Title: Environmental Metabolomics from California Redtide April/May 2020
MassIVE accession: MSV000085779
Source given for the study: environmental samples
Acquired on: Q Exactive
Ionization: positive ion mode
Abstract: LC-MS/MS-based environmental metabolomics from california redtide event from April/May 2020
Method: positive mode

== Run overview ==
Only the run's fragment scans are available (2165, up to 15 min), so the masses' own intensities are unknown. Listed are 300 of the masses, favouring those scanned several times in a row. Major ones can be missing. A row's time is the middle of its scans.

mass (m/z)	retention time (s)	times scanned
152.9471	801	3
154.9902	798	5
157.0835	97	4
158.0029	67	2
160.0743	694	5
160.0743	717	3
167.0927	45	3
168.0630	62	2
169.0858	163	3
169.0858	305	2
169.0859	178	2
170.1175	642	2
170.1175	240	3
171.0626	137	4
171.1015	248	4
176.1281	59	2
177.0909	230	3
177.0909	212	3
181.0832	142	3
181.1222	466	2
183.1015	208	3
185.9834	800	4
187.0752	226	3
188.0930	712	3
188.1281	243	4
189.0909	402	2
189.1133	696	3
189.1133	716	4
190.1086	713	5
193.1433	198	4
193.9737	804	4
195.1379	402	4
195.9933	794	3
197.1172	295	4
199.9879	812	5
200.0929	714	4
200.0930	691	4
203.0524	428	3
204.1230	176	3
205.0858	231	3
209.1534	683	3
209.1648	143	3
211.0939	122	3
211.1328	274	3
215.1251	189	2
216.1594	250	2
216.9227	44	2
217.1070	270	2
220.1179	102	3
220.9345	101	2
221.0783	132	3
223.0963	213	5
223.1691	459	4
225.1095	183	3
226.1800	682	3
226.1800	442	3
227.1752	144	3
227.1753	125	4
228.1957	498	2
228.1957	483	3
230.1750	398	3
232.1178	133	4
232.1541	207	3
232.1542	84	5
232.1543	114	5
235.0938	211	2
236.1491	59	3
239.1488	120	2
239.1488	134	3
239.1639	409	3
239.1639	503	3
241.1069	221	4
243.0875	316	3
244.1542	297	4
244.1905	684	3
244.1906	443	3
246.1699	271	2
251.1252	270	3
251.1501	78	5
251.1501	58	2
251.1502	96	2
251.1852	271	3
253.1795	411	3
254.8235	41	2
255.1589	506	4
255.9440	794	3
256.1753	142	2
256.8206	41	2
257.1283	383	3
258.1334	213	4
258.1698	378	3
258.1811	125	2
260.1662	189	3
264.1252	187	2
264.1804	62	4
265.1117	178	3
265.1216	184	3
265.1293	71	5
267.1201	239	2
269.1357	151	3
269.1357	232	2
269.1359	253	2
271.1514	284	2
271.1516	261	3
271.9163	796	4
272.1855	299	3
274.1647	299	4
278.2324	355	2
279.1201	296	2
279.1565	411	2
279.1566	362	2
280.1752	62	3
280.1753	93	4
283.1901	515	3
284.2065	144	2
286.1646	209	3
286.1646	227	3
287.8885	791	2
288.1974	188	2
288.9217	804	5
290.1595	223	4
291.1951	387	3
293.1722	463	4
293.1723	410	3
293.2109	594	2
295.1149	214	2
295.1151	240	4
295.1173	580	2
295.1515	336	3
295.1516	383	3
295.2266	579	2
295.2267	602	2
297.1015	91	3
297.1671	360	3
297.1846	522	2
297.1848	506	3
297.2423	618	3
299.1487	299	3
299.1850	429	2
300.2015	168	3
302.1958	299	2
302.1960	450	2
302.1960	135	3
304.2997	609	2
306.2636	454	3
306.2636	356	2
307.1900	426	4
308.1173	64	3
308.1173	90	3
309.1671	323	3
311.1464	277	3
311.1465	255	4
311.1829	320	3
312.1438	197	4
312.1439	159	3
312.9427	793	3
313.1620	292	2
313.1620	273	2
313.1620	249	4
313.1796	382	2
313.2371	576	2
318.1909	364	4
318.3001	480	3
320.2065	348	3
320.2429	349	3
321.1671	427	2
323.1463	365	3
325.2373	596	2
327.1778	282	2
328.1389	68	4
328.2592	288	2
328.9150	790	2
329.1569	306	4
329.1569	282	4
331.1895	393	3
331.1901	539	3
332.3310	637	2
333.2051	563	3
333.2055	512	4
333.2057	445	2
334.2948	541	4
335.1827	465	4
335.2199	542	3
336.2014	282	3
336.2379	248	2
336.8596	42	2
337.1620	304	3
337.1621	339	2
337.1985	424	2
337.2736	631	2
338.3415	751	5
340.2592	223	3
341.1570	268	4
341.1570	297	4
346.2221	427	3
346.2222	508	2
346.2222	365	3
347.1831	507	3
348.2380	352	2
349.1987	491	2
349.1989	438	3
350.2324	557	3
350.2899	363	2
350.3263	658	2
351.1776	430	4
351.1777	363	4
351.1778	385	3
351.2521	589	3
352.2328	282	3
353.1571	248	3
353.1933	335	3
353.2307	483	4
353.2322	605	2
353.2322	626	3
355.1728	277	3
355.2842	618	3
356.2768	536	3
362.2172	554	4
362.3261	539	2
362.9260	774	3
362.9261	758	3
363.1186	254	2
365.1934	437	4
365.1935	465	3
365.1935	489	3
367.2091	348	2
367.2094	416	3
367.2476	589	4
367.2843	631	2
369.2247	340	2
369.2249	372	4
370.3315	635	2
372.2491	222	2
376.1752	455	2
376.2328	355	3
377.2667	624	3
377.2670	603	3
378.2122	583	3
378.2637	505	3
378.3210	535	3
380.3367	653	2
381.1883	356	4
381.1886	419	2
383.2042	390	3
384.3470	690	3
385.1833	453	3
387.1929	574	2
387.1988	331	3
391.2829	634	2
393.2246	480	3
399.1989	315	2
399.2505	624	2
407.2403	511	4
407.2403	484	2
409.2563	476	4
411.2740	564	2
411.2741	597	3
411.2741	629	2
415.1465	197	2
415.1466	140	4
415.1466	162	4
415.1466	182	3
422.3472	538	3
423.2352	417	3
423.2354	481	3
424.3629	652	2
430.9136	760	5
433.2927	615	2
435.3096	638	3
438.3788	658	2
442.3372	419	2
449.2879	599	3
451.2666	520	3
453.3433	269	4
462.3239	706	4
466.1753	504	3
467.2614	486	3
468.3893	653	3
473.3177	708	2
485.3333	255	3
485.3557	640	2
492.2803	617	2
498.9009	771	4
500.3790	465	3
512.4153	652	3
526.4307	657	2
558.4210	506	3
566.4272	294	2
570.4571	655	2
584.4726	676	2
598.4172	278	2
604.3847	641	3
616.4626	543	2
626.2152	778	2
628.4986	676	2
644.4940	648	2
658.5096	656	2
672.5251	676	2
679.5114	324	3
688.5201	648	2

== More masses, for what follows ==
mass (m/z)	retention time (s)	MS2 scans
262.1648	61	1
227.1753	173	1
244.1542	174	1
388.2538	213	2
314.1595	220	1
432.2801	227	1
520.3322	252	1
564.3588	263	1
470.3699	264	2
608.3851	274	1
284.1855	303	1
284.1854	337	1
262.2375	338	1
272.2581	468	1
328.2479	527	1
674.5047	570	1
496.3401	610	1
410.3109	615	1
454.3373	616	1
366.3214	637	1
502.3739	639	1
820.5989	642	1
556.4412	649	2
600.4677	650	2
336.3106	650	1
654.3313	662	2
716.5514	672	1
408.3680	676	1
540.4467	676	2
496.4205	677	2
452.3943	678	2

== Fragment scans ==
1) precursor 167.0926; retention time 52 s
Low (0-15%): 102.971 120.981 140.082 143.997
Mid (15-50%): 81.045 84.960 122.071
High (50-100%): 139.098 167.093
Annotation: Tentatively 4-amino-5-formamidomethyl-2-methylpyrimidine, Cc1ncc(CNC=O)c(N)n1 (C7H10N4O, [M+H]+). Confidence 0.63.
Peaks: 167.093 precursor | 140.082 C6H10N3O+ (HCN lost) | 139.098 C6H11N4+ (CO lost) | 122.071 C6H8N3+ (CH3NO lost) | 81.045 C4H5N2+ (C3H6N2O lost)
Chance of each structure for C7H10N4O [M+H]+: 4-amino-5-formamidomethyl-2-methylpyrimidine, Cc1ncc(CNC=O)c(N)n1, p=63% | other, p=37%

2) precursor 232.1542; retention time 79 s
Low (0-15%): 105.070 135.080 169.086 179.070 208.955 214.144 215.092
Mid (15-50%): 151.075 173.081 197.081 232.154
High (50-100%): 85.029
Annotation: [M+H]+ of CAR 4:0, C11H21NO4 (rule-based lipid annotation).
Peaks: 232.154 precursor | 214.144 C11H20NO3+ (H2O lost) | 173.081 C8H13O4+ (C3H9N lost) | 169.086 C9H13O3+ | 151.075 C9H11O2+ | 85.029 C4H5O2+ (C7H17NO2 lost)

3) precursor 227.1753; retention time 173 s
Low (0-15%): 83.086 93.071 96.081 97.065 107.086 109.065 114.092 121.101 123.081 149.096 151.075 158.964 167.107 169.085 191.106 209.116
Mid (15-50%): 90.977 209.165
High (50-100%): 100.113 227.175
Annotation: Tentatively 1,8-diazacyclotetradecane-2,7-dione, O=C1CCCCC(=O)NCCCCCCN1 (C12H22N2O2, [M+H]+). Confidence 0.60.
Peaks: 227.175 precursor | 209.165 C12H21N2O+ (H2O lost) | 149.096 C10H13O+ | 114.092 C6H12NO+ (C6H11NO lost) | 109.065 C7H9O+ (C5H14N2O lost) | 100.113 C6H14N+ (C6H9NO2 lost) | 97.065 C6H9O+ (C6H14N2O lost) | 96.081 C6H10N+ (C6H13NO2 lost) | 83.086 C6H11+ (C6H12N2O2 lost)
Chance of each structure for C12H22N2O2 [M+H]+: 1,8-diazacyclotetradecane-2,7-dione, O=C1CCCCC(=O)NCCCCCCN1, p=60% | other, p=40%

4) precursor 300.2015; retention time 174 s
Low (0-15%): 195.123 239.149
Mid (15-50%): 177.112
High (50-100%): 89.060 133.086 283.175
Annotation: [M+NH4]+ of C12H26O7: Hexaethylene glycol, OCCOCCOCCOCCOCCOCCO. Confidence 0.95. Likely class: Organooxygen compounds.
Peaks: 283.175 C12H27O7+ (NH3 lost) | 239.149 C10H23O6+ (*OCCOCCOCCOCCOCCO) | 195.123 C8H19O5+ (*OCCOCCOCCOCCO) | 133.086 C6H13O3+ (*CCOCCOCCO) | 89.060 C4H9O2+ (*CCOCCO)
Chance of each structure for C12H26O7 [M+NH4]+: Hexaethylene glycol, OCCOCCOCCOCCOCCOCCO, p=95% | other, p=5%

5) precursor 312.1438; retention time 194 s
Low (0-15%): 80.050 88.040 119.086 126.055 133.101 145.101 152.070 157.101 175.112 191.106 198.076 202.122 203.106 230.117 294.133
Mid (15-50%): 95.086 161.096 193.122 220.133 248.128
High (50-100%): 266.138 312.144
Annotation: Tentatively Domoic acid, CC(=CC=CC(C)C(=O)O)C1CNC(C(=O)O)C1CC(=O)O (C15H21NO6, [M+H]+). Confidence 0.56. Likely class: Carboxylic acids and derivatives.
Peaks: 312.144 precursor | 230.117 C14H16NO2+ | 220.133 C13H18NO2+ (C2H4O4 lost) | 203.106 C13H15O2+ (C2H7NO4 lost) | 202.122 C13H16NO+ (C2H6O5 lost) | 198.076 C9H12NO4+ (C6H10O2 lost) | 193.122 C12H17O2+ (C3H5NO4 lost) | 191.106 C12H15O2+ (C3H7NO4 lost) | 175.112 C12H15O+ (C3H7NO5 lost) | 161.096 C11H13O+ (C4H9NO5 lost) | 157.101 C12H13+ (C3H9NO6 lost) | 152.070 C8H10NO2+ (C7H12O4 lost) | 145.101 C11H13+ (C4H9NO6 lost) | 133.101 C10H13+ (C5H9NO6 lost) | 126.055 C6H8NO2+ (C9H14O4 lost) | 119.086 C9H11+ (C6H11NO6 lost) | 95.086 C7H11+ | 88.040 C3H6NO2+ | 80.050 C5H6N+
Chance of each structure for C15H21NO6 [M+H]+: Domoic acid, CC(=CC=CC(C)C(=O)O)C1CNC(C(=O)O)C1CC(=O)O, p=56% | other, p=44%

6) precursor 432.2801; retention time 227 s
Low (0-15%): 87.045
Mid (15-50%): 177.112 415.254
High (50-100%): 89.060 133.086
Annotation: Tentatively Nonaethylene glycol, OCCOCCOCCOCCOCCOCCOCCOCCOCCO (C18H38O10, [M+NH4]+). Confidence 0.56. Likely class: Organooxygen compounds.
Peaks: 415.254 C18H39O10+ (NH3 lost) | 177.112 C8H17O4+ | 133.086 C6H13O3+ | 89.060 C4H9O2+ | 87.045 C4H7O2+
Chance of each structure for C18H38O10 [M+NH4]+: Nonaethylene glycol, OCCOCCOCCOCCOCCOCCOCCOCCOCCO, p=56% | other, p=44%

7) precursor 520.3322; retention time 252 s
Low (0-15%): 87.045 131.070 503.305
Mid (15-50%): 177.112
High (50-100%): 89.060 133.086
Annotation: C22H46O12, seen as [M+NH4]+. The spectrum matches undecaethylene glycol, OCCOCCOCCOCCOCCOCCOCCOCCOCCOCCOCCO (MSI level 2). (Organic oxygen compounds > Organooxygen compounds).
Peaks: 177.112 C8H17O4+ (*CCOCCOCCOCCO) | 133.086 C6H13O3+ (*CCOCCOCCO) | 131.070 C6H11O3+ | 89.060 C4H9O2+ (*CCOCCO) | 87.045 C4H7O2+

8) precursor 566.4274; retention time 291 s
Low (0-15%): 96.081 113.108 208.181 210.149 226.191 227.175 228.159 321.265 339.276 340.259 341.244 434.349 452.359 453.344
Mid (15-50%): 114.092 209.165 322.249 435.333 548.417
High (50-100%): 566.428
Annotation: Tentatively O=C1CCCCCNC(=O)CCCCCNC(=O)CCCCCNC(=O)CCCCCNC(=O)CCCCCN1 (C30H55N5O5, [M+H]+). Confidence 0.58.
Peaks: 566.428 precursor | 548.417 C30H54N5O4+ (H2O lost) | 453.344 C24H45N4O4+ (C6H11NO lost) | 435.333 C24H43N4O3+ (C6H13NO2 lost) | 434.349 C24H44N5O2+ (C6H12O3 lost) | 341.244 C18H33N2O4+ | 339.276 C18H35N4O2+ | 322.249 C18H32N3O2+ | 228.159 C12H22NO3+ | 227.175 C12H23N2O2+ | 226.191 C12H24N3O+ | 209.165 C12H21N2O+ | 208.181 C12H22N3+ | 114.092 C6H12NO+ | 113.108 C6H13N2+ | 96.081 C6H10N+
Chance of each structure for C30H55N5O5 [M+H]+: O=C1CCCCCNC(=O)CCCCCNC(=O)CCCCCNC(=O)CCCCCNC(=O)CCCCCN1, p=58% | other, p=42%

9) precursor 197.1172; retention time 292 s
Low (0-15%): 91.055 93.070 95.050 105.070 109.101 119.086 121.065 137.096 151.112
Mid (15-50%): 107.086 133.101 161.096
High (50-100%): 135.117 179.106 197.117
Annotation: Neutral formula C11H16O3 ([M+H]+); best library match Loliolide, SMILES CC1(C)CC(O)CC2(C)OC(=O)C=C12.
Peaks: 197.117 precursor | 179.106 C11H15O2+ (H2O lost) | 161.096 C11H13O+ (2 H2O lost) | 151.112 C10H15O+ (CH2O2 lost) | 135.117 C10H15+ (CH2O3 lost) | 133.101 C10H13+ (CH2O2 + H2O lost) | 121.065 C8H9O+ (C3H8O2 lost) | 119.086 C9H11+ (C2H6O3 lost) | 109.101 C8H13+ (C3H4O3 lost) | 107.086 C8H11+ (C3H6O3 lost) | 105.070 C8H9+ (C3H8O3 lost) | 95.050 C6H7O+ (C5H10O2 lost) | 93.070 C7H9+ (C4H8O3 lost) | 91.055 C7H7+ (C4H10O3 lost)

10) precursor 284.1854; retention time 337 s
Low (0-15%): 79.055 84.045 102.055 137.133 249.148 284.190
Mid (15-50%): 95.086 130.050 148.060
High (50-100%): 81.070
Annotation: [M]+, C15H26NO4, C(CCC(C)=CC[NH2+]C(CCC(=O)O)C(=O)O)=C(C)C, N-geranyl-L-glutamic acid [level 2].
Peaks: 284.190 precursor | 148.060 C5H10NO4+ (C10H16 lost) | 137.133 C10H17+ (*CC=C(C)CCC=C(C)C) | 130.050 C5H8NO3+ (C10H18O lost) | 102.055 C4H8NO2+ (C11H18O2 lost) | 95.086 C7H11+ (C8H15NO4 lost) | 84.045 C4H6NO+ | 81.070 C6H9+ | 79.055 C6H7+

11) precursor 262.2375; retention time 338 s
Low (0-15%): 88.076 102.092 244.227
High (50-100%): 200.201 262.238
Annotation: Tentatively 2-[2-(2-hydroxyethoxy)ethyl-octylamino]ethanol, CCCCCCCCN(CCO)CCOCCO (C14H31NO3, [M+H]+). Confidence 0.70. Likely class: Organonitrogen compounds.
Peaks: 262.238 precursor | 244.227 C14H30NO2+ (H2O lost) | 200.201 C12H26NO+ (C2H6O2 lost) | 102.092 C5H12NO+ (C9H20O2 lost) | 88.076 C4H10NO+ (C10H22O2 lost)
Chance of each structure for C14H31NO3 [M+H]+: 2-[2-(2-hydroxyethoxy)ethyl-octylamino]ethanol, CCCCCCCCN(CCO)CCOCCO, p=70% | other, p=30%

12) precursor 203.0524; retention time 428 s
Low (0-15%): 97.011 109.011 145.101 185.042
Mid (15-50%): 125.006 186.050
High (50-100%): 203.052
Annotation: Diphenylsulfoxide, C12H10OS, [M+H]+, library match (level 2). SMILES O=S(c1ccccc1)c1ccccc1.
Peaks: 203.052 precursor | 186.050 C12H10S+• | 185.042 C12H9S+ (H2O lost) | 125.006 C6H5OS+ (*S(=O)c1ccccc1) | 109.011 C6H5S+ (C6H6O lost) | 97.011 C5H5S+ (C7H6O lost)

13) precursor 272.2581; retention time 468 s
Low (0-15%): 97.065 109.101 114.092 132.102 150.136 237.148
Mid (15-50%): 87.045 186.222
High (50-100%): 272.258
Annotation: [M]+ of C16H34NO2; probably 3-carboxypropyl-decyl-dimethylazanium, CCCCCCCCCC[N+](C)(C)CCCC(=O)O or a near isomer. Confidence 0.76.
Peaks: 272.258 precursor | 186.222 C12H28N+ (C4H6O2 lost) | 132.102 C6H14NO2+ (C10H20 lost) | 114.092 C6H12NO+ (C10H22O lost) | 87.045 C4H7O2+ (C12H27N lost)

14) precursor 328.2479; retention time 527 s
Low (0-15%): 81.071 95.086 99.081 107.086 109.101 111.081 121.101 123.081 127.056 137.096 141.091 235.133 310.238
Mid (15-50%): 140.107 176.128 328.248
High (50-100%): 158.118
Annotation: C18H33NO4, [M+H]+: CC(C)CC1NC(=O)CCCCCCCC(C)OC(=O)CC1O or an isomer (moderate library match).
Peaks: 328.248 precursor | 310.238 C18H32NO3+ (H2O lost) | 176.128 C8H18NO3+ (C10H16O lost) | 158.118 C8H16NO2+ (C10H18O2 lost) | 140.107 C8H14NO+ (C10H20O3 lost) | 107.086 C8H11+

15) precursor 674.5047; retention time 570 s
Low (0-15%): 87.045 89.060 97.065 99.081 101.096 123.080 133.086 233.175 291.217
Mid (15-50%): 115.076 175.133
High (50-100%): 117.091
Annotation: Tentatively PPG (11), CC(O)COC(C)COC(C)COC(C)COC(C)COC(C)COC(C)COC(C)COC(C)COC(C)COC(C)CO (C33H68O12, [M+NH4]+). Confidence 0.70. Likely class: Organooxygen compounds.
Peaks: 233.175 C12H25O4+ | 175.133 C9H19O3+ | 133.086 C6H13O3+ | 117.091 C6H13O2+ | 115.076 C6H11O2+ | 101.096 C6H13O+ | 99.081 C6H11O+ | 97.065 C6H9O+ | 89.060 C4H9O2+ | 87.045 C4H7O2+
Chance of each structure for C33H68O12 [M+NH4]+: PPG (11), CC(O)COC(C)COC(C)COC(C)COC(C)COC(C)COC(C)COC(C)COC(C)COC(C)COC(C)CO, p=70% | other, p=30%

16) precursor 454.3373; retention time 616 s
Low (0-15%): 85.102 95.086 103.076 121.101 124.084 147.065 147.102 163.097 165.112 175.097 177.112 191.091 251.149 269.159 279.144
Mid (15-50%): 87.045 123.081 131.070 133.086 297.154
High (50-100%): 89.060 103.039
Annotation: [M+NH4]+ of C22H44O8; a weak lead is CCCCCCCCCCOCCOCCOCCOCCOCCOCC(=O)O or something close to it. Confidence 0.51.
Peaks: 297.154 C12H25O8+ (C10H23N lost) | 251.149 C11H23O6+ | 191.091 C8H15O5+ | 177.112 C8H17O4+ | 175.097 C8H15O4+ | 165.112 C7H17O4+ | 163.097 C7H15O4+ | 147.102 C7H15O3+ | 147.065 C6H11O4+ | 133.086 C6H13O3+ | 131.070 C6H11O3+ | 103.076 C5H11O2+ | 103.039 C4H7O3+ | 95.086 C7H11+ | 89.060 C4H9O2+ | 87.045 C4H7O2+ | 85.102 C6H13+

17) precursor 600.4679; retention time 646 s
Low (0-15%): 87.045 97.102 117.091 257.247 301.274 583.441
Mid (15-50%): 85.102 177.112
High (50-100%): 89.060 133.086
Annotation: [M+NH4]+ of C30H62O10; a weak lead is CCCCCCCCCCOCC(C)OCC(C)OCCOCCOCCOCCOCCOCCOCCO or something close to it. Confidence 0.50. Likely class: Organooxygen compounds.
Peaks: 301.274 C18H37O3+ | 257.247 C16H33O2+ | 177.112 C8H17O4+ | 133.086 C6H13O3+ | 117.091 C6H13O2+ | 97.102 C7H13+ | 89.060 C4H9O2+ | 87.045 C4H7O2+ | 85.102 C6H13+

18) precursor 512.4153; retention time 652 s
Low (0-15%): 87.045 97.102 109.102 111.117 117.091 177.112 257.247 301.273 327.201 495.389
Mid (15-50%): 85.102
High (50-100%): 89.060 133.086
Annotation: [M+NH4]+ of C26H54O8; probably Dodecylheptaglycol, CCCCCCCCCCCCOCCOCCOCCOCCOCCOCCOCCO or a near isomer. Confidence 0.70. Likely class: Organooxygen compounds.
Peaks: 495.389 C26H55O8+ (NH3 lost) | 327.201 C14H31O8+ (C12H27N lost) | 257.247 C16H33O2+ | 177.112 C8H17O4+ | 133.086 C6H13O3+ | 117.091 C6H13O2+ | 97.102 C7H13+ | 89.060 C4H9O2+ | 87.045 C4H7O2+ | 85.102 C6H13+

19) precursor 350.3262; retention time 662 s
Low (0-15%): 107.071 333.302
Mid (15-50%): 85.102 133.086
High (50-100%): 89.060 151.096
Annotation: [M+NH4]+ of C19H40O4; a weak lead is 2-[2-(2-tridecoxyethoxy)ethoxy]ethanol, CCCCCCCCCCCCCOCCOCCOCCO or something close to it. Confidence 0.57. Likely class: Organooxygen compounds.
Peaks: 333.302 C19H41O4+ (NH3 lost) | 151.096 C6H15O4+ (C13H29N lost) | 107.071 C4H11O3+ | 85.102 C6H13+

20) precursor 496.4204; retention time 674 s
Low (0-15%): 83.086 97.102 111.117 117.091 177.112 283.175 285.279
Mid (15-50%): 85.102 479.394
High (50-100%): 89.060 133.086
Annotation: [M+NH4]+ of C26H54O7; a weak lead is 3,6,9,12,15,18-Hexaoxadotriacontan-1-ol, CCCCCCCCCCCCCCOCCOCCOCCOCCOCCOCCO or something close to it. Confidence 0.59. Likely class: Organooxygen compounds.
Peaks: 479.394 C26H55O7+ (NH3 lost) | 283.175 C12H27O7+ | 97.102 C7H13+ | 85.102 C6H13+

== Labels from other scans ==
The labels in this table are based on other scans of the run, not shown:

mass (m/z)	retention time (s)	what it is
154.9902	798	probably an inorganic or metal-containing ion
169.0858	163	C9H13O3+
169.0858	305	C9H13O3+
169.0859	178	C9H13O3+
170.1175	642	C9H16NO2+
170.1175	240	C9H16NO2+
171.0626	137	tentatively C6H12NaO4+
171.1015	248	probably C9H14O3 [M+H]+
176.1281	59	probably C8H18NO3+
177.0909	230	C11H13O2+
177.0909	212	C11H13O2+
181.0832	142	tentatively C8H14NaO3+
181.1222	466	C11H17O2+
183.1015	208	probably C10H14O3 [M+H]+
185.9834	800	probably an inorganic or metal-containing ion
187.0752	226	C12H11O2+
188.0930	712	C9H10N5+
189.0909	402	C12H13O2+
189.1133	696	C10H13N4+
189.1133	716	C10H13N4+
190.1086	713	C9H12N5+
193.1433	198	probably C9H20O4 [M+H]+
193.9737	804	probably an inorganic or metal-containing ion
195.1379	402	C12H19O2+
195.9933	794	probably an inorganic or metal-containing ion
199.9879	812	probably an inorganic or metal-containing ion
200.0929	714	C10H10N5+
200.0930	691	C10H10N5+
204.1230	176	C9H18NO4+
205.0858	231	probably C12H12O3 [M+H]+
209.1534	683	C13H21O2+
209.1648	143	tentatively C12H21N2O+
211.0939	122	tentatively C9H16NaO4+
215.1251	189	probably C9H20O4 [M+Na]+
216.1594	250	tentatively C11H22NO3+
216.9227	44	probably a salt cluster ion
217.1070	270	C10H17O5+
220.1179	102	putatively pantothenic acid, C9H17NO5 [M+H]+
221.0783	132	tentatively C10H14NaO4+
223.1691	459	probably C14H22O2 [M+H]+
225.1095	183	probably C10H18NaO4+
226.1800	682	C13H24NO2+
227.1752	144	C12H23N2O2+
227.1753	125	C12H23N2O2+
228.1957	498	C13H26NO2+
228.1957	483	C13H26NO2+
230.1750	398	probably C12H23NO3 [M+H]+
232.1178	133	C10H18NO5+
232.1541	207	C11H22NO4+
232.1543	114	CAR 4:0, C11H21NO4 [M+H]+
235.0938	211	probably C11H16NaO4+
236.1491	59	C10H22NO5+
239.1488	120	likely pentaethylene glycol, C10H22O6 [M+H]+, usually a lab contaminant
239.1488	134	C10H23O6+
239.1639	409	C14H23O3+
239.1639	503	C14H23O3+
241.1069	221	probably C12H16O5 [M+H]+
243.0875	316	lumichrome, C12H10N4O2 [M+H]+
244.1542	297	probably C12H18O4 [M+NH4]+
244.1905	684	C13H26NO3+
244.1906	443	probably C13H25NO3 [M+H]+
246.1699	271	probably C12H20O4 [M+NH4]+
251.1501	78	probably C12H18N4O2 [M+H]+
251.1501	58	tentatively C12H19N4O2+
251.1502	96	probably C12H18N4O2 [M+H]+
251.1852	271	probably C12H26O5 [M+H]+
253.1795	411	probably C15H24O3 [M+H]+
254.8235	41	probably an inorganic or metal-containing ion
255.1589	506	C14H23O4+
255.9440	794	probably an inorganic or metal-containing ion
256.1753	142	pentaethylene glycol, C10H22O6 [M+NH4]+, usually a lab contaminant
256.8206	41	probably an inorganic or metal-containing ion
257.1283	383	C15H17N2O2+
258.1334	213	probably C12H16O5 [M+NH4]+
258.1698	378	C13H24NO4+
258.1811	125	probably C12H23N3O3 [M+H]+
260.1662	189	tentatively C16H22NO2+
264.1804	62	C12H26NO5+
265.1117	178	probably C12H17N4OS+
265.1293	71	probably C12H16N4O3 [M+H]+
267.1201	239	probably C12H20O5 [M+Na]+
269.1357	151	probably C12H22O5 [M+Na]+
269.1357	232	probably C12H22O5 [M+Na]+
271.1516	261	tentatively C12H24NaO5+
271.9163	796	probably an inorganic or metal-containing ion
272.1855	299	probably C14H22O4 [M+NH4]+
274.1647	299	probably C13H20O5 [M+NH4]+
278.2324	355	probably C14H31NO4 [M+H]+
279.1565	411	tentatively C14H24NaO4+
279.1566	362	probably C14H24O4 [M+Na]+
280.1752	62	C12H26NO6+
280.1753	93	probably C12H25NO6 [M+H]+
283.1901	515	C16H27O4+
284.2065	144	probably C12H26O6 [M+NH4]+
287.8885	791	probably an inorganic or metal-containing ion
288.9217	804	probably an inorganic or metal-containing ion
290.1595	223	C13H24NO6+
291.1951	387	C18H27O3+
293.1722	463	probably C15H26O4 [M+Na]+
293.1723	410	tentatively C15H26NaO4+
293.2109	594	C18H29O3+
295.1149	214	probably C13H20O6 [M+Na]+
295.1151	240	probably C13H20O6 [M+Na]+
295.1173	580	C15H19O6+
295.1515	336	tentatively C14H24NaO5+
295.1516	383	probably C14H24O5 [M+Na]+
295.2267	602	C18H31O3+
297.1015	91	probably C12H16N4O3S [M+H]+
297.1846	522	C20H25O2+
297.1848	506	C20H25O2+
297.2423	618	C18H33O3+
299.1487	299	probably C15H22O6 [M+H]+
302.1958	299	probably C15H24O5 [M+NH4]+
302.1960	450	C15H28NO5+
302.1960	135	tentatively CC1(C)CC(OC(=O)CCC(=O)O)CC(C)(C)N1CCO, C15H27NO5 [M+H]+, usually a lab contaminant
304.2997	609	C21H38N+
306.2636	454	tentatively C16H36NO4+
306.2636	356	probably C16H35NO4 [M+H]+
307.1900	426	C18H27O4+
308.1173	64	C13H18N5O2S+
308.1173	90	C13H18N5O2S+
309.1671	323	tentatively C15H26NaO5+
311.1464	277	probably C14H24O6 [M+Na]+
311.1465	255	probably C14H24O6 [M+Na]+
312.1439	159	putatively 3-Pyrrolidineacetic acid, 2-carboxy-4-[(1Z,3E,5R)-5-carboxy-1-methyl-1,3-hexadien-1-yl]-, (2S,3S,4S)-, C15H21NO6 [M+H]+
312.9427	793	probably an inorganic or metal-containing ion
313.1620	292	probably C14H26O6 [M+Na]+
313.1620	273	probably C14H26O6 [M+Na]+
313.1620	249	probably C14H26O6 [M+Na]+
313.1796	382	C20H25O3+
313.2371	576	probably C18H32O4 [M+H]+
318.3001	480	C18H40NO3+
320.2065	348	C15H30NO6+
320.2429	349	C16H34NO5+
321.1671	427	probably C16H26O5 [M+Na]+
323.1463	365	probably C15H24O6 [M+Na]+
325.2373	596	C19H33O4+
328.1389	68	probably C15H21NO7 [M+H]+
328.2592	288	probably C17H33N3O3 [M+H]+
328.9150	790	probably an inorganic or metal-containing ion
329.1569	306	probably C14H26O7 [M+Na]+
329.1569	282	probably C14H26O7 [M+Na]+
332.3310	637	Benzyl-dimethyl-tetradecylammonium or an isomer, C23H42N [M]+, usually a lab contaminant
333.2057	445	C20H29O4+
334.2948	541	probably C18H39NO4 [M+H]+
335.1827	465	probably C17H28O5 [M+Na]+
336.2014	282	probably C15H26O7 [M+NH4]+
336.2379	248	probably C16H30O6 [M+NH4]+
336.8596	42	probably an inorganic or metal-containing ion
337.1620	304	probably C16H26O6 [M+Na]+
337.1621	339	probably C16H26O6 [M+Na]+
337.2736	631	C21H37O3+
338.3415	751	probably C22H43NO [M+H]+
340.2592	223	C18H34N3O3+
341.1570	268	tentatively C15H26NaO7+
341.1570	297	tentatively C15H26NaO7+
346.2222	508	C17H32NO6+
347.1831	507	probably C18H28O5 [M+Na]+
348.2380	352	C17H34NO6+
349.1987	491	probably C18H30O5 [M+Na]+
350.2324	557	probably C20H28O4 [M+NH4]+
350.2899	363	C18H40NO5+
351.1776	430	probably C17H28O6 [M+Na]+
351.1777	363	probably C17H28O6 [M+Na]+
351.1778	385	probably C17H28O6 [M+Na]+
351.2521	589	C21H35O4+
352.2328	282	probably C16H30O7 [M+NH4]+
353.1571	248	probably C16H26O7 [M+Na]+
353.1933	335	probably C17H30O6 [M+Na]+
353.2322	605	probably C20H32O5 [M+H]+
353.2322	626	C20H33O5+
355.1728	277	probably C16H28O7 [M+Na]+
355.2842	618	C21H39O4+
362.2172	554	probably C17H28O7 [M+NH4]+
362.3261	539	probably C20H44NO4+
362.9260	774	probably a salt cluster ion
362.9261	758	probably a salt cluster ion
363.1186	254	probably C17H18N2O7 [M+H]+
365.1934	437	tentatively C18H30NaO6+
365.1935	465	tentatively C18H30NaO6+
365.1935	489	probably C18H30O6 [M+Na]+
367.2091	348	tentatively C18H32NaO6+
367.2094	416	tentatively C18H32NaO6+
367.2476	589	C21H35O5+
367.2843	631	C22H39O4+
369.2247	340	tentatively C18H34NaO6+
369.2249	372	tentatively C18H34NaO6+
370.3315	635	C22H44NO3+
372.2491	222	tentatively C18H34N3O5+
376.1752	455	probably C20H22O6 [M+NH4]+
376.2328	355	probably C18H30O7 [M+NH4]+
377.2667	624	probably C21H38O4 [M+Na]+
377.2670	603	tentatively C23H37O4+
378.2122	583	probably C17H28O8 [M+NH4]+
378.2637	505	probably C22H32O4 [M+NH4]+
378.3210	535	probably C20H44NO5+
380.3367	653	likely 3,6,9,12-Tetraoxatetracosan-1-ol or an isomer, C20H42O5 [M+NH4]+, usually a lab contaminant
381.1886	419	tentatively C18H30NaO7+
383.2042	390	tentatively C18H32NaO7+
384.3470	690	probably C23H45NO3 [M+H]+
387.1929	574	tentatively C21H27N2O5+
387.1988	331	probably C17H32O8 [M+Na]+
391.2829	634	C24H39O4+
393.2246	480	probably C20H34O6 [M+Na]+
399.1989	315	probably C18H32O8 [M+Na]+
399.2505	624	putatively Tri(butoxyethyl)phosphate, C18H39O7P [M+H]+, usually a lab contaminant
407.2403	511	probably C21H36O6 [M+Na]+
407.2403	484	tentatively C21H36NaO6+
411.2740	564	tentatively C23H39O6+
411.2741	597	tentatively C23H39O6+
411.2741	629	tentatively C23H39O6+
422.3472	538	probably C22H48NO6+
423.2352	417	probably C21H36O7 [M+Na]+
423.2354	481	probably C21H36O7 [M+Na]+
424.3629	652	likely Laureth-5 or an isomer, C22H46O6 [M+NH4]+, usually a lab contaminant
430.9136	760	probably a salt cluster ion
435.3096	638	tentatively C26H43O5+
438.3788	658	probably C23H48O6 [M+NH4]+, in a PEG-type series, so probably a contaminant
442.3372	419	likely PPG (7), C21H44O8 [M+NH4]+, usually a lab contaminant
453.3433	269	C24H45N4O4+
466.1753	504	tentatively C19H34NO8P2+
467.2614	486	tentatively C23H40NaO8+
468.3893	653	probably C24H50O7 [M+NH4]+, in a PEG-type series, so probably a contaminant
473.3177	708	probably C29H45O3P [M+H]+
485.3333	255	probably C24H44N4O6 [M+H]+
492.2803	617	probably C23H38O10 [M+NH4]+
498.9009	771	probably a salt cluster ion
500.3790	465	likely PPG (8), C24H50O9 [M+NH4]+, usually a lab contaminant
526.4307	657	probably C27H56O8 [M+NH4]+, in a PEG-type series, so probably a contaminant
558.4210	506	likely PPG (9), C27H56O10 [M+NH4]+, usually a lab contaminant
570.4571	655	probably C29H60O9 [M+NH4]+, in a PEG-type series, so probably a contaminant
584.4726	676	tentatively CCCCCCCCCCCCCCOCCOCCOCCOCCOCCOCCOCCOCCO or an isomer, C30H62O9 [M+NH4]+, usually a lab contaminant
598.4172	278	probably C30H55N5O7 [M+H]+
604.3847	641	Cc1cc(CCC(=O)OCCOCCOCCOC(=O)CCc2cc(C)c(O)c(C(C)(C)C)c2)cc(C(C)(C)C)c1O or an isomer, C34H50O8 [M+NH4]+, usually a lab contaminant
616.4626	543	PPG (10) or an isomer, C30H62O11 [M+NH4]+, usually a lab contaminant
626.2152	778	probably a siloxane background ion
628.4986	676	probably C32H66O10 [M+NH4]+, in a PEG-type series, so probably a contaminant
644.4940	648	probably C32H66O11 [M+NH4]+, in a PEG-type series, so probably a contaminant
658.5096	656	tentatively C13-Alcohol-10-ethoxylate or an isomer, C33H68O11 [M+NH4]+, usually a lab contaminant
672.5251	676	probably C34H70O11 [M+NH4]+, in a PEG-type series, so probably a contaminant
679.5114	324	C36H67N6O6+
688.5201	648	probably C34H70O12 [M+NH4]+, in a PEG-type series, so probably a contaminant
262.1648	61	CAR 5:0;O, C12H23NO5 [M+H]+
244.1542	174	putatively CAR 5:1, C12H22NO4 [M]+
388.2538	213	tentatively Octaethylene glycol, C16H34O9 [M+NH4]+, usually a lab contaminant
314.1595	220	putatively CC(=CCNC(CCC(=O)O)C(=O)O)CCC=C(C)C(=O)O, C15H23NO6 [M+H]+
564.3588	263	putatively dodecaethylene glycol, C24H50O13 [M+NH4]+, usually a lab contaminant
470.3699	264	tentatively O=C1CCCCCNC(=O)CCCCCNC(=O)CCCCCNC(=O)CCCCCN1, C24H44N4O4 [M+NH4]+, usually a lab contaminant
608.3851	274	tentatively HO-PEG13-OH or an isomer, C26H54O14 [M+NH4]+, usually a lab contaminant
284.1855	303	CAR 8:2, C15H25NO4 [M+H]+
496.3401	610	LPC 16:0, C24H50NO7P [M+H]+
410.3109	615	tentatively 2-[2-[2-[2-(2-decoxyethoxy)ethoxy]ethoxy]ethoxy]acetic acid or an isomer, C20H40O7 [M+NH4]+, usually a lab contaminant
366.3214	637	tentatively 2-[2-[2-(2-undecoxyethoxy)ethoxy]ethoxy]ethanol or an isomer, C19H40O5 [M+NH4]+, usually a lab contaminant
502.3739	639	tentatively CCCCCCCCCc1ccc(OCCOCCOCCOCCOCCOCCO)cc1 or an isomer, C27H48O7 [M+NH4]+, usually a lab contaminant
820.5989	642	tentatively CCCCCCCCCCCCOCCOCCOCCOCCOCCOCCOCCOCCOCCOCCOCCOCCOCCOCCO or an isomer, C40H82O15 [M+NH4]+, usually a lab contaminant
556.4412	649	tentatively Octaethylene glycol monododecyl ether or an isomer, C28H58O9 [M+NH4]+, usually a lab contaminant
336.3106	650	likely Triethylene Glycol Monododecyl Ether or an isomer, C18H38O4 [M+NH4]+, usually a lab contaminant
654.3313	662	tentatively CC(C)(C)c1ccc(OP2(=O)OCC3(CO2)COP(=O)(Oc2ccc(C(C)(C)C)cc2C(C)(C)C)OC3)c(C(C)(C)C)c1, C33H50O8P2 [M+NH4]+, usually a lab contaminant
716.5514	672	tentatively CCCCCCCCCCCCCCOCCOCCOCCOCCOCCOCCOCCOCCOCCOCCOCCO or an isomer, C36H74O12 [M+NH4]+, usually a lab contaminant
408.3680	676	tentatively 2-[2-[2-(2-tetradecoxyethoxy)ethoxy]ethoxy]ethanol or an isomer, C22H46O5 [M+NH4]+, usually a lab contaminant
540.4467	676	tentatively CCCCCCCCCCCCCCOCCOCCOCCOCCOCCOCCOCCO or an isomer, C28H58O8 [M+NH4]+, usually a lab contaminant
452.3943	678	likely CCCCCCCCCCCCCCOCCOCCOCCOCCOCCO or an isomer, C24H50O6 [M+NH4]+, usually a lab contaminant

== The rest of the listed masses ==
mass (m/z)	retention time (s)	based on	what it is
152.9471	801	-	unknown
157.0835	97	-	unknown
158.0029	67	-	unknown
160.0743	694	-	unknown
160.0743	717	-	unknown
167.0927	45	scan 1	tentatively 4-amino-5-formamidomethyl-2-methylpyrimidine, C7H10N4O [M+H]+
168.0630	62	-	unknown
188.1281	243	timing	probably [M+NH4]+ of the molecule that gives 171.1015 (C9H14O3)
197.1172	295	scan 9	putatively Loliolide, C11H16O3 [M+H]+
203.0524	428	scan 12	putatively Diphenylsulfoxide, C12H10OS [M+H]+, usually a lab contaminant
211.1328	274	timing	probably [M+H-H2O]+ of the molecule that gives 246.1699 (C12H20O4)
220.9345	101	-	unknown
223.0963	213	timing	probably [M+H-H2O]+ of the molecule that gives 258.1334 (C12H16O5)
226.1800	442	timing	probably [M+H-H2O]+ of the molecule that gives 244.1906 (C13H25NO3)
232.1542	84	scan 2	CAR 4:0, C11H21NO4 [M+H]+
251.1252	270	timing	probably [M+Na]+ of the molecule that gives 246.1699 (C12H20O4)
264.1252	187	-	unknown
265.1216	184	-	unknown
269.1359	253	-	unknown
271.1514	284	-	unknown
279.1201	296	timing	probably [M+Na]+ of the molecule that gives 274.1647 (C13H20O5)
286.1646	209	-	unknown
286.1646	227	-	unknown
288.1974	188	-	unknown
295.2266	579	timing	probably [M+H-H2O]+ of the molecule that gives 313.2371 (C18H32O4)
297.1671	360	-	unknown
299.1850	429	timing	probably [M+H]+ of the molecule that gives 321.1671 (C16H26O5)
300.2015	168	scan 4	Hexaethylene glycol, C12H26O7 [M+NH4]+, usually a lab contaminant
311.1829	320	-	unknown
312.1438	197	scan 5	tentatively Domoic acid, C15H21NO6 [M+H]+
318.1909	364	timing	probably [M+NH4]+ of the molecule that gives 323.1463 (C15H24O6)
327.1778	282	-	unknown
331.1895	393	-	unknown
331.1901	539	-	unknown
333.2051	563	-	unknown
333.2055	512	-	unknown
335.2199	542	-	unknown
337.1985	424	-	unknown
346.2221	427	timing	probably [M+NH4]+ of the molecule that gives 351.1776 (C17H28O6)
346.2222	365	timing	probably [M+NH4]+ of the molecule that gives 351.1777 (C17H28O6)
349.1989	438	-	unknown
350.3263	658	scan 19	tentatively 2-[2-(2-tridecoxyethoxy)ethoxy]ethanol or an isomer, C19H40O4 [M+NH4]+, usually a lab contaminant
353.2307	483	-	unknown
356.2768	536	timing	probably [M+Na]+ of the molecule that gives 334.2948 (C18H39NO4)
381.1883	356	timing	probably [M+Na]+ of the molecule that gives 376.2328 (C18H30O7)
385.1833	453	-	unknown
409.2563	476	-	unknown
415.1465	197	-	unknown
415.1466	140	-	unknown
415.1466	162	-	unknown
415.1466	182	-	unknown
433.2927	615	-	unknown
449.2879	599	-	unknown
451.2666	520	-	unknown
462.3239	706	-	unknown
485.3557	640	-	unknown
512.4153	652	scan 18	likely Dodecylheptaglycol or an isomer, C26H54O8 [M+NH4]+, usually a lab contaminant
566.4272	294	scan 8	tentatively O=C1CCCCCNC(=O)CCCCCNC(=O)CCCCCNC(=O)CCCCCNC(=O)CCCCCN1, C30H55N5O5 [M+H]+, usually a lab contaminant
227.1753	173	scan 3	tentatively 1,8-diazacyclotetradecane-2,7-dione, C12H22N2O2 [M+H]+, usually a lab contaminant
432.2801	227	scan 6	tentatively Nonaethylene glycol, C18H38O10 [M+NH4]+, usually a lab contaminant
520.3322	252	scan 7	putatively undecaethylene glycol, C22H46O12 [M+NH4]+, usually a lab contaminant
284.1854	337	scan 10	putatively N-geranyl-L-glutamic acid, C15H26NO4 [M]+
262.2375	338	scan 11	tentatively 2-[2-(2-hydroxyethoxy)ethyl-octylamino]ethanol, C14H31NO3 [M+H]+, usually a lab contaminant
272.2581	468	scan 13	likely 3-carboxypropyl-decyl-dimethylazanium or an isomer, C16H34NO2 [M]+, usually a lab contaminant
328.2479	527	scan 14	tentatively CC(C)CC1NC(=O)CCCCCCCC(C)OC(=O)CC1O or an isomer, C18H33NO4 [M+H]+
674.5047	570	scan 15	tentatively PPG (11), C33H68O12 [M+NH4]+, usually a lab contaminant
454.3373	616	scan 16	tentatively CCCCCCCCCCOCCOCCOCCOCCOCCOCC(=O)O or an isomer, C22H44O8 [M+NH4]+, usually a lab contaminant
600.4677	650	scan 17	tentatively CCCCCCCCCCOCC(C)OCC(C)OCCOCCOCCOCCOCCOCCOCCO or an isomer, C30H62O10 [M+NH4]+, usually a lab contaminant
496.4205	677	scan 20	tentatively 3,6,9,12,15,18-Hexaoxadotriacontan-1-ol or an isomer, C26H54O7 [M+NH4]+, usually a lab contaminant

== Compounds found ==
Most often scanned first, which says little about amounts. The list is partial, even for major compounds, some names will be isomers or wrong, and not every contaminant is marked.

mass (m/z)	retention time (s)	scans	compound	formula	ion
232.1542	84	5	CAR 4:0	C11H21NO4	[M+H]+
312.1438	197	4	tentatively Domoic acid	C15H21NO6	[M+H]+
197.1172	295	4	putatively Loliolide	C11H16O3	[M+H]+
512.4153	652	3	likely Dodecylheptaglycol or an isomer, usually a lab contaminant	C26H54O8	[M+NH4]+
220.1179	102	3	putatively pantothenic acid	C9H17NO5	[M+H]+
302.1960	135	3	tentatively CC1(C)CC(OC(=O)CCC(=O)O)CC(C)(C)N1CCO, usually a lab contaminant	C15H27NO5	[M+H]+
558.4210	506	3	likely PPG (9), usually a lab contaminant	C27H56O10	[M+NH4]+
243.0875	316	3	lumichrome	C12H10N4O2	[M+H]+
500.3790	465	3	likely PPG (8), usually a lab contaminant	C24H50O9	[M+NH4]+
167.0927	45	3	tentatively 4-amino-5-formamidomethyl-2-methylpyrimidine	C7H10N4O	[M+H]+
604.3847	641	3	Cc1cc(CCC(=O)OCCOCCOCCOC(=O)CCc2cc(C)c(O)c(C(C)(C)C)c2)cc(C(C)(C)C)c1O or an isomer, usually a lab contaminant	C34H50O8	[M+NH4]+
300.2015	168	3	Hexaethylene glycol, usually a lab contaminant	C12H26O7	[M+NH4]+
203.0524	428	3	putatively Diphenylsulfoxide, usually a lab contaminant	C12H10OS	[M+H]+
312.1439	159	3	putatively 3-Pyrrolidineacetic acid, 2-carboxy-4-[(1Z,3E,5R)-5-carboxy-1-methyl-1,3-hexadien-1-yl]-, (2S,3S,4S)-	C15H21NO6	[M+H]+
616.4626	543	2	PPG (10) or an isomer, usually a lab contaminant	C30H62O11	[M+NH4]+
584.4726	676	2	tentatively CCCCCCCCCCCCCCOCCOCCOCCOCCOCCOCCOCCOCCO or an isomer, usually a lab contaminant	C30H62O9	[M+NH4]+
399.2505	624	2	putatively Tri(butoxyethyl)phosphate, usually a lab contaminant	C18H39O7P	[M+H]+
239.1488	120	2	likely pentaethylene glycol, usually a lab contaminant	C10H22O6	[M+H]+
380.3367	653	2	likely 3,6,9,12-Tetraoxatetracosan-1-ol or an isomer, usually a lab contaminant	C20H42O5	[M+NH4]+
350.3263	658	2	tentatively 2-[2-(2-tridecoxyethoxy)ethoxy]ethanol or an isomer, usually a lab contaminant	C19H40O4	[M+NH4]+
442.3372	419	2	likely PPG (7), usually a lab contaminant	C21H44O8	[M+NH4]+
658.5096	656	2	tentatively C13-Alcohol-10-ethoxylate or an isomer, usually a lab contaminant	C33H68O11	[M+NH4]+
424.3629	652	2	likely Laureth-5 or an isomer, usually a lab contaminant	C22H46O6	[M+NH4]+
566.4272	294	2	tentatively O=C1CCCCCNC(=O)CCCCCNC(=O)CCCCCNC(=O)CCCCCNC(=O)CCCCCN1, usually a lab contaminant	C30H55N5O5	[M+H]+
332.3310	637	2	Benzyl-dimethyl-tetradecylammonium or an isomer, usually a lab contaminant	C23H42N	[M]+
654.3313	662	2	tentatively CC(C)(C)c1ccc(OP2(=O)OCC3(CO2)COP(=O)(Oc2ccc(C(C)(C)C)cc2C(C)(C)C)OC3)c(C(C)(C)C)c1, usually a lab contaminant	C33H50O8P2	[M+NH4]+
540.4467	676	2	tentatively CCCCCCCCCCCCCCOCCOCCOCCOCCOCCOCCOCCO or an isomer, usually a lab contaminant	C28H58O8	[M+NH4]+
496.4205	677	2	tentatively 3,6,9,12,15,18-Hexaoxadotriacontan-1-ol or an isomer, usually a lab contaminant	C26H54O7	[M+NH4]+
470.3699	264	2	tentatively O=C1CCCCCNC(=O)CCCCCNC(=O)CCCCCNC(=O)CCCCCN1, usually a lab contaminant	C24H44N4O4	[M+NH4]+
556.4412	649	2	tentatively Octaethylene glycol monododecyl ether or an isomer, usually a lab contaminant	C28H58O9	[M+NH4]+
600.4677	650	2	tentatively CCCCCCCCCCOCC(C)OCC(C)OCCOCCOCCOCCOCCOCCOCCO or an isomer, usually a lab contaminant	C30H62O10	[M+NH4]+
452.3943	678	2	likely CCCCCCCCCCCCCCOCCOCCOCCOCCOCCO or an isomer, usually a lab contaminant	C24H50O6	[M+NH4]+
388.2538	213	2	tentatively Octaethylene glycol, usually a lab contaminant	C16H34O9	[M+NH4]+
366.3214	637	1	tentatively 2-[2-[2-(2-undecoxyethoxy)ethoxy]ethoxy]ethanol or an isomer, usually a lab contaminant	C19H40O5	[M+NH4]+
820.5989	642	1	tentatively CCCCCCCCCCCCOCCOCCOCCOCCOCCOCCOCCOCCOCCOCCOCCOCCOCCOCCO or an isomer, usually a lab contaminant	C40H82O15	[M+NH4]+
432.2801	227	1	tentatively Nonaethylene glycol, usually a lab contaminant	C18H38O10	[M+NH4]+
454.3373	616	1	tentatively CCCCCCCCCCOCCOCCOCCOCCOCCOCC(=O)O or an isomer, usually a lab contaminant	C22H44O8	[M+NH4]+
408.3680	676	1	tentatively 2-[2-[2-(2-tetradecoxyethoxy)ethoxy]ethoxy]ethanol or an isomer, usually a lab contaminant	C22H46O5	[M+NH4]+
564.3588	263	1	putatively dodecaethylene glycol, usually a lab contaminant	C24H50O13	[M+NH4]+
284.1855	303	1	CAR 8:2	C15H25NO4	[M+H]+
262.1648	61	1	CAR 5:0;O	C12H23NO5	[M+H]+
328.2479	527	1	tentatively CC(C)CC1NC(=O)CCCCCCCC(C)OC(=O)CC1O or an isomer	C18H33NO4	[M+H]+
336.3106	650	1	likely Triethylene Glycol Monododecyl Ether or an isomer, usually a lab contaminant	C18H38O4	[M+NH4]+
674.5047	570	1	tentatively PPG (11), usually a lab contaminant	C33H68O12	[M+NH4]+
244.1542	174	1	putatively CAR 5:1	C12H22NO4	[M]+
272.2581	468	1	likely 3-carboxypropyl-decyl-dimethylazanium or an isomer, usually a lab contaminant	C16H34NO2	[M]+
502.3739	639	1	tentatively CCCCCCCCCc1ccc(OCCOCCOCCOCCOCCOCCO)cc1 or an isomer, usually a lab contaminant	C27H48O7	[M+NH4]+
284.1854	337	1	putatively N-geranyl-L-glutamic acid	C15H26NO4	[M]+
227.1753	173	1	tentatively 1,8-diazacyclotetradecane-2,7-dione, usually a lab contaminant	C12H22N2O2	[M+H]+
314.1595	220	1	putatively CC(=CCNC(CCC(=O)O)C(=O)O)CCC=C(C)C(=O)O	C15H23NO6	[M+H]+
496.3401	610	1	LPC 16:0	C24H50NO7P	[M+H]+
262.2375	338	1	tentatively 2-[2-(2-hydroxyethoxy)ethyl-octylamino]ethanol, usually a lab contaminant	C14H31NO3	[M+H]+
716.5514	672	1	tentatively CCCCCCCCCCCCCCOCCOCCOCCOCCOCCOCCOCCOCCOCCOCCOCCO or an isomer, usually a lab contaminant	C36H74O12	[M+NH4]+
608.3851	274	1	tentatively HO-PEG13-OH or an isomer, usually a lab contaminant	C26H54O14	[M+NH4]+
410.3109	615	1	tentatively 2-[2-[2-[2-(2-decoxyethoxy)ethoxy]ethoxy]ethoxy]acetic acid or an isomer, usually a lab contaminant	C20H40O7	[M+NH4]+
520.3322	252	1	putatively undecaethylene glycol, usually a lab contaminant	C22H46O12	[M+NH4]+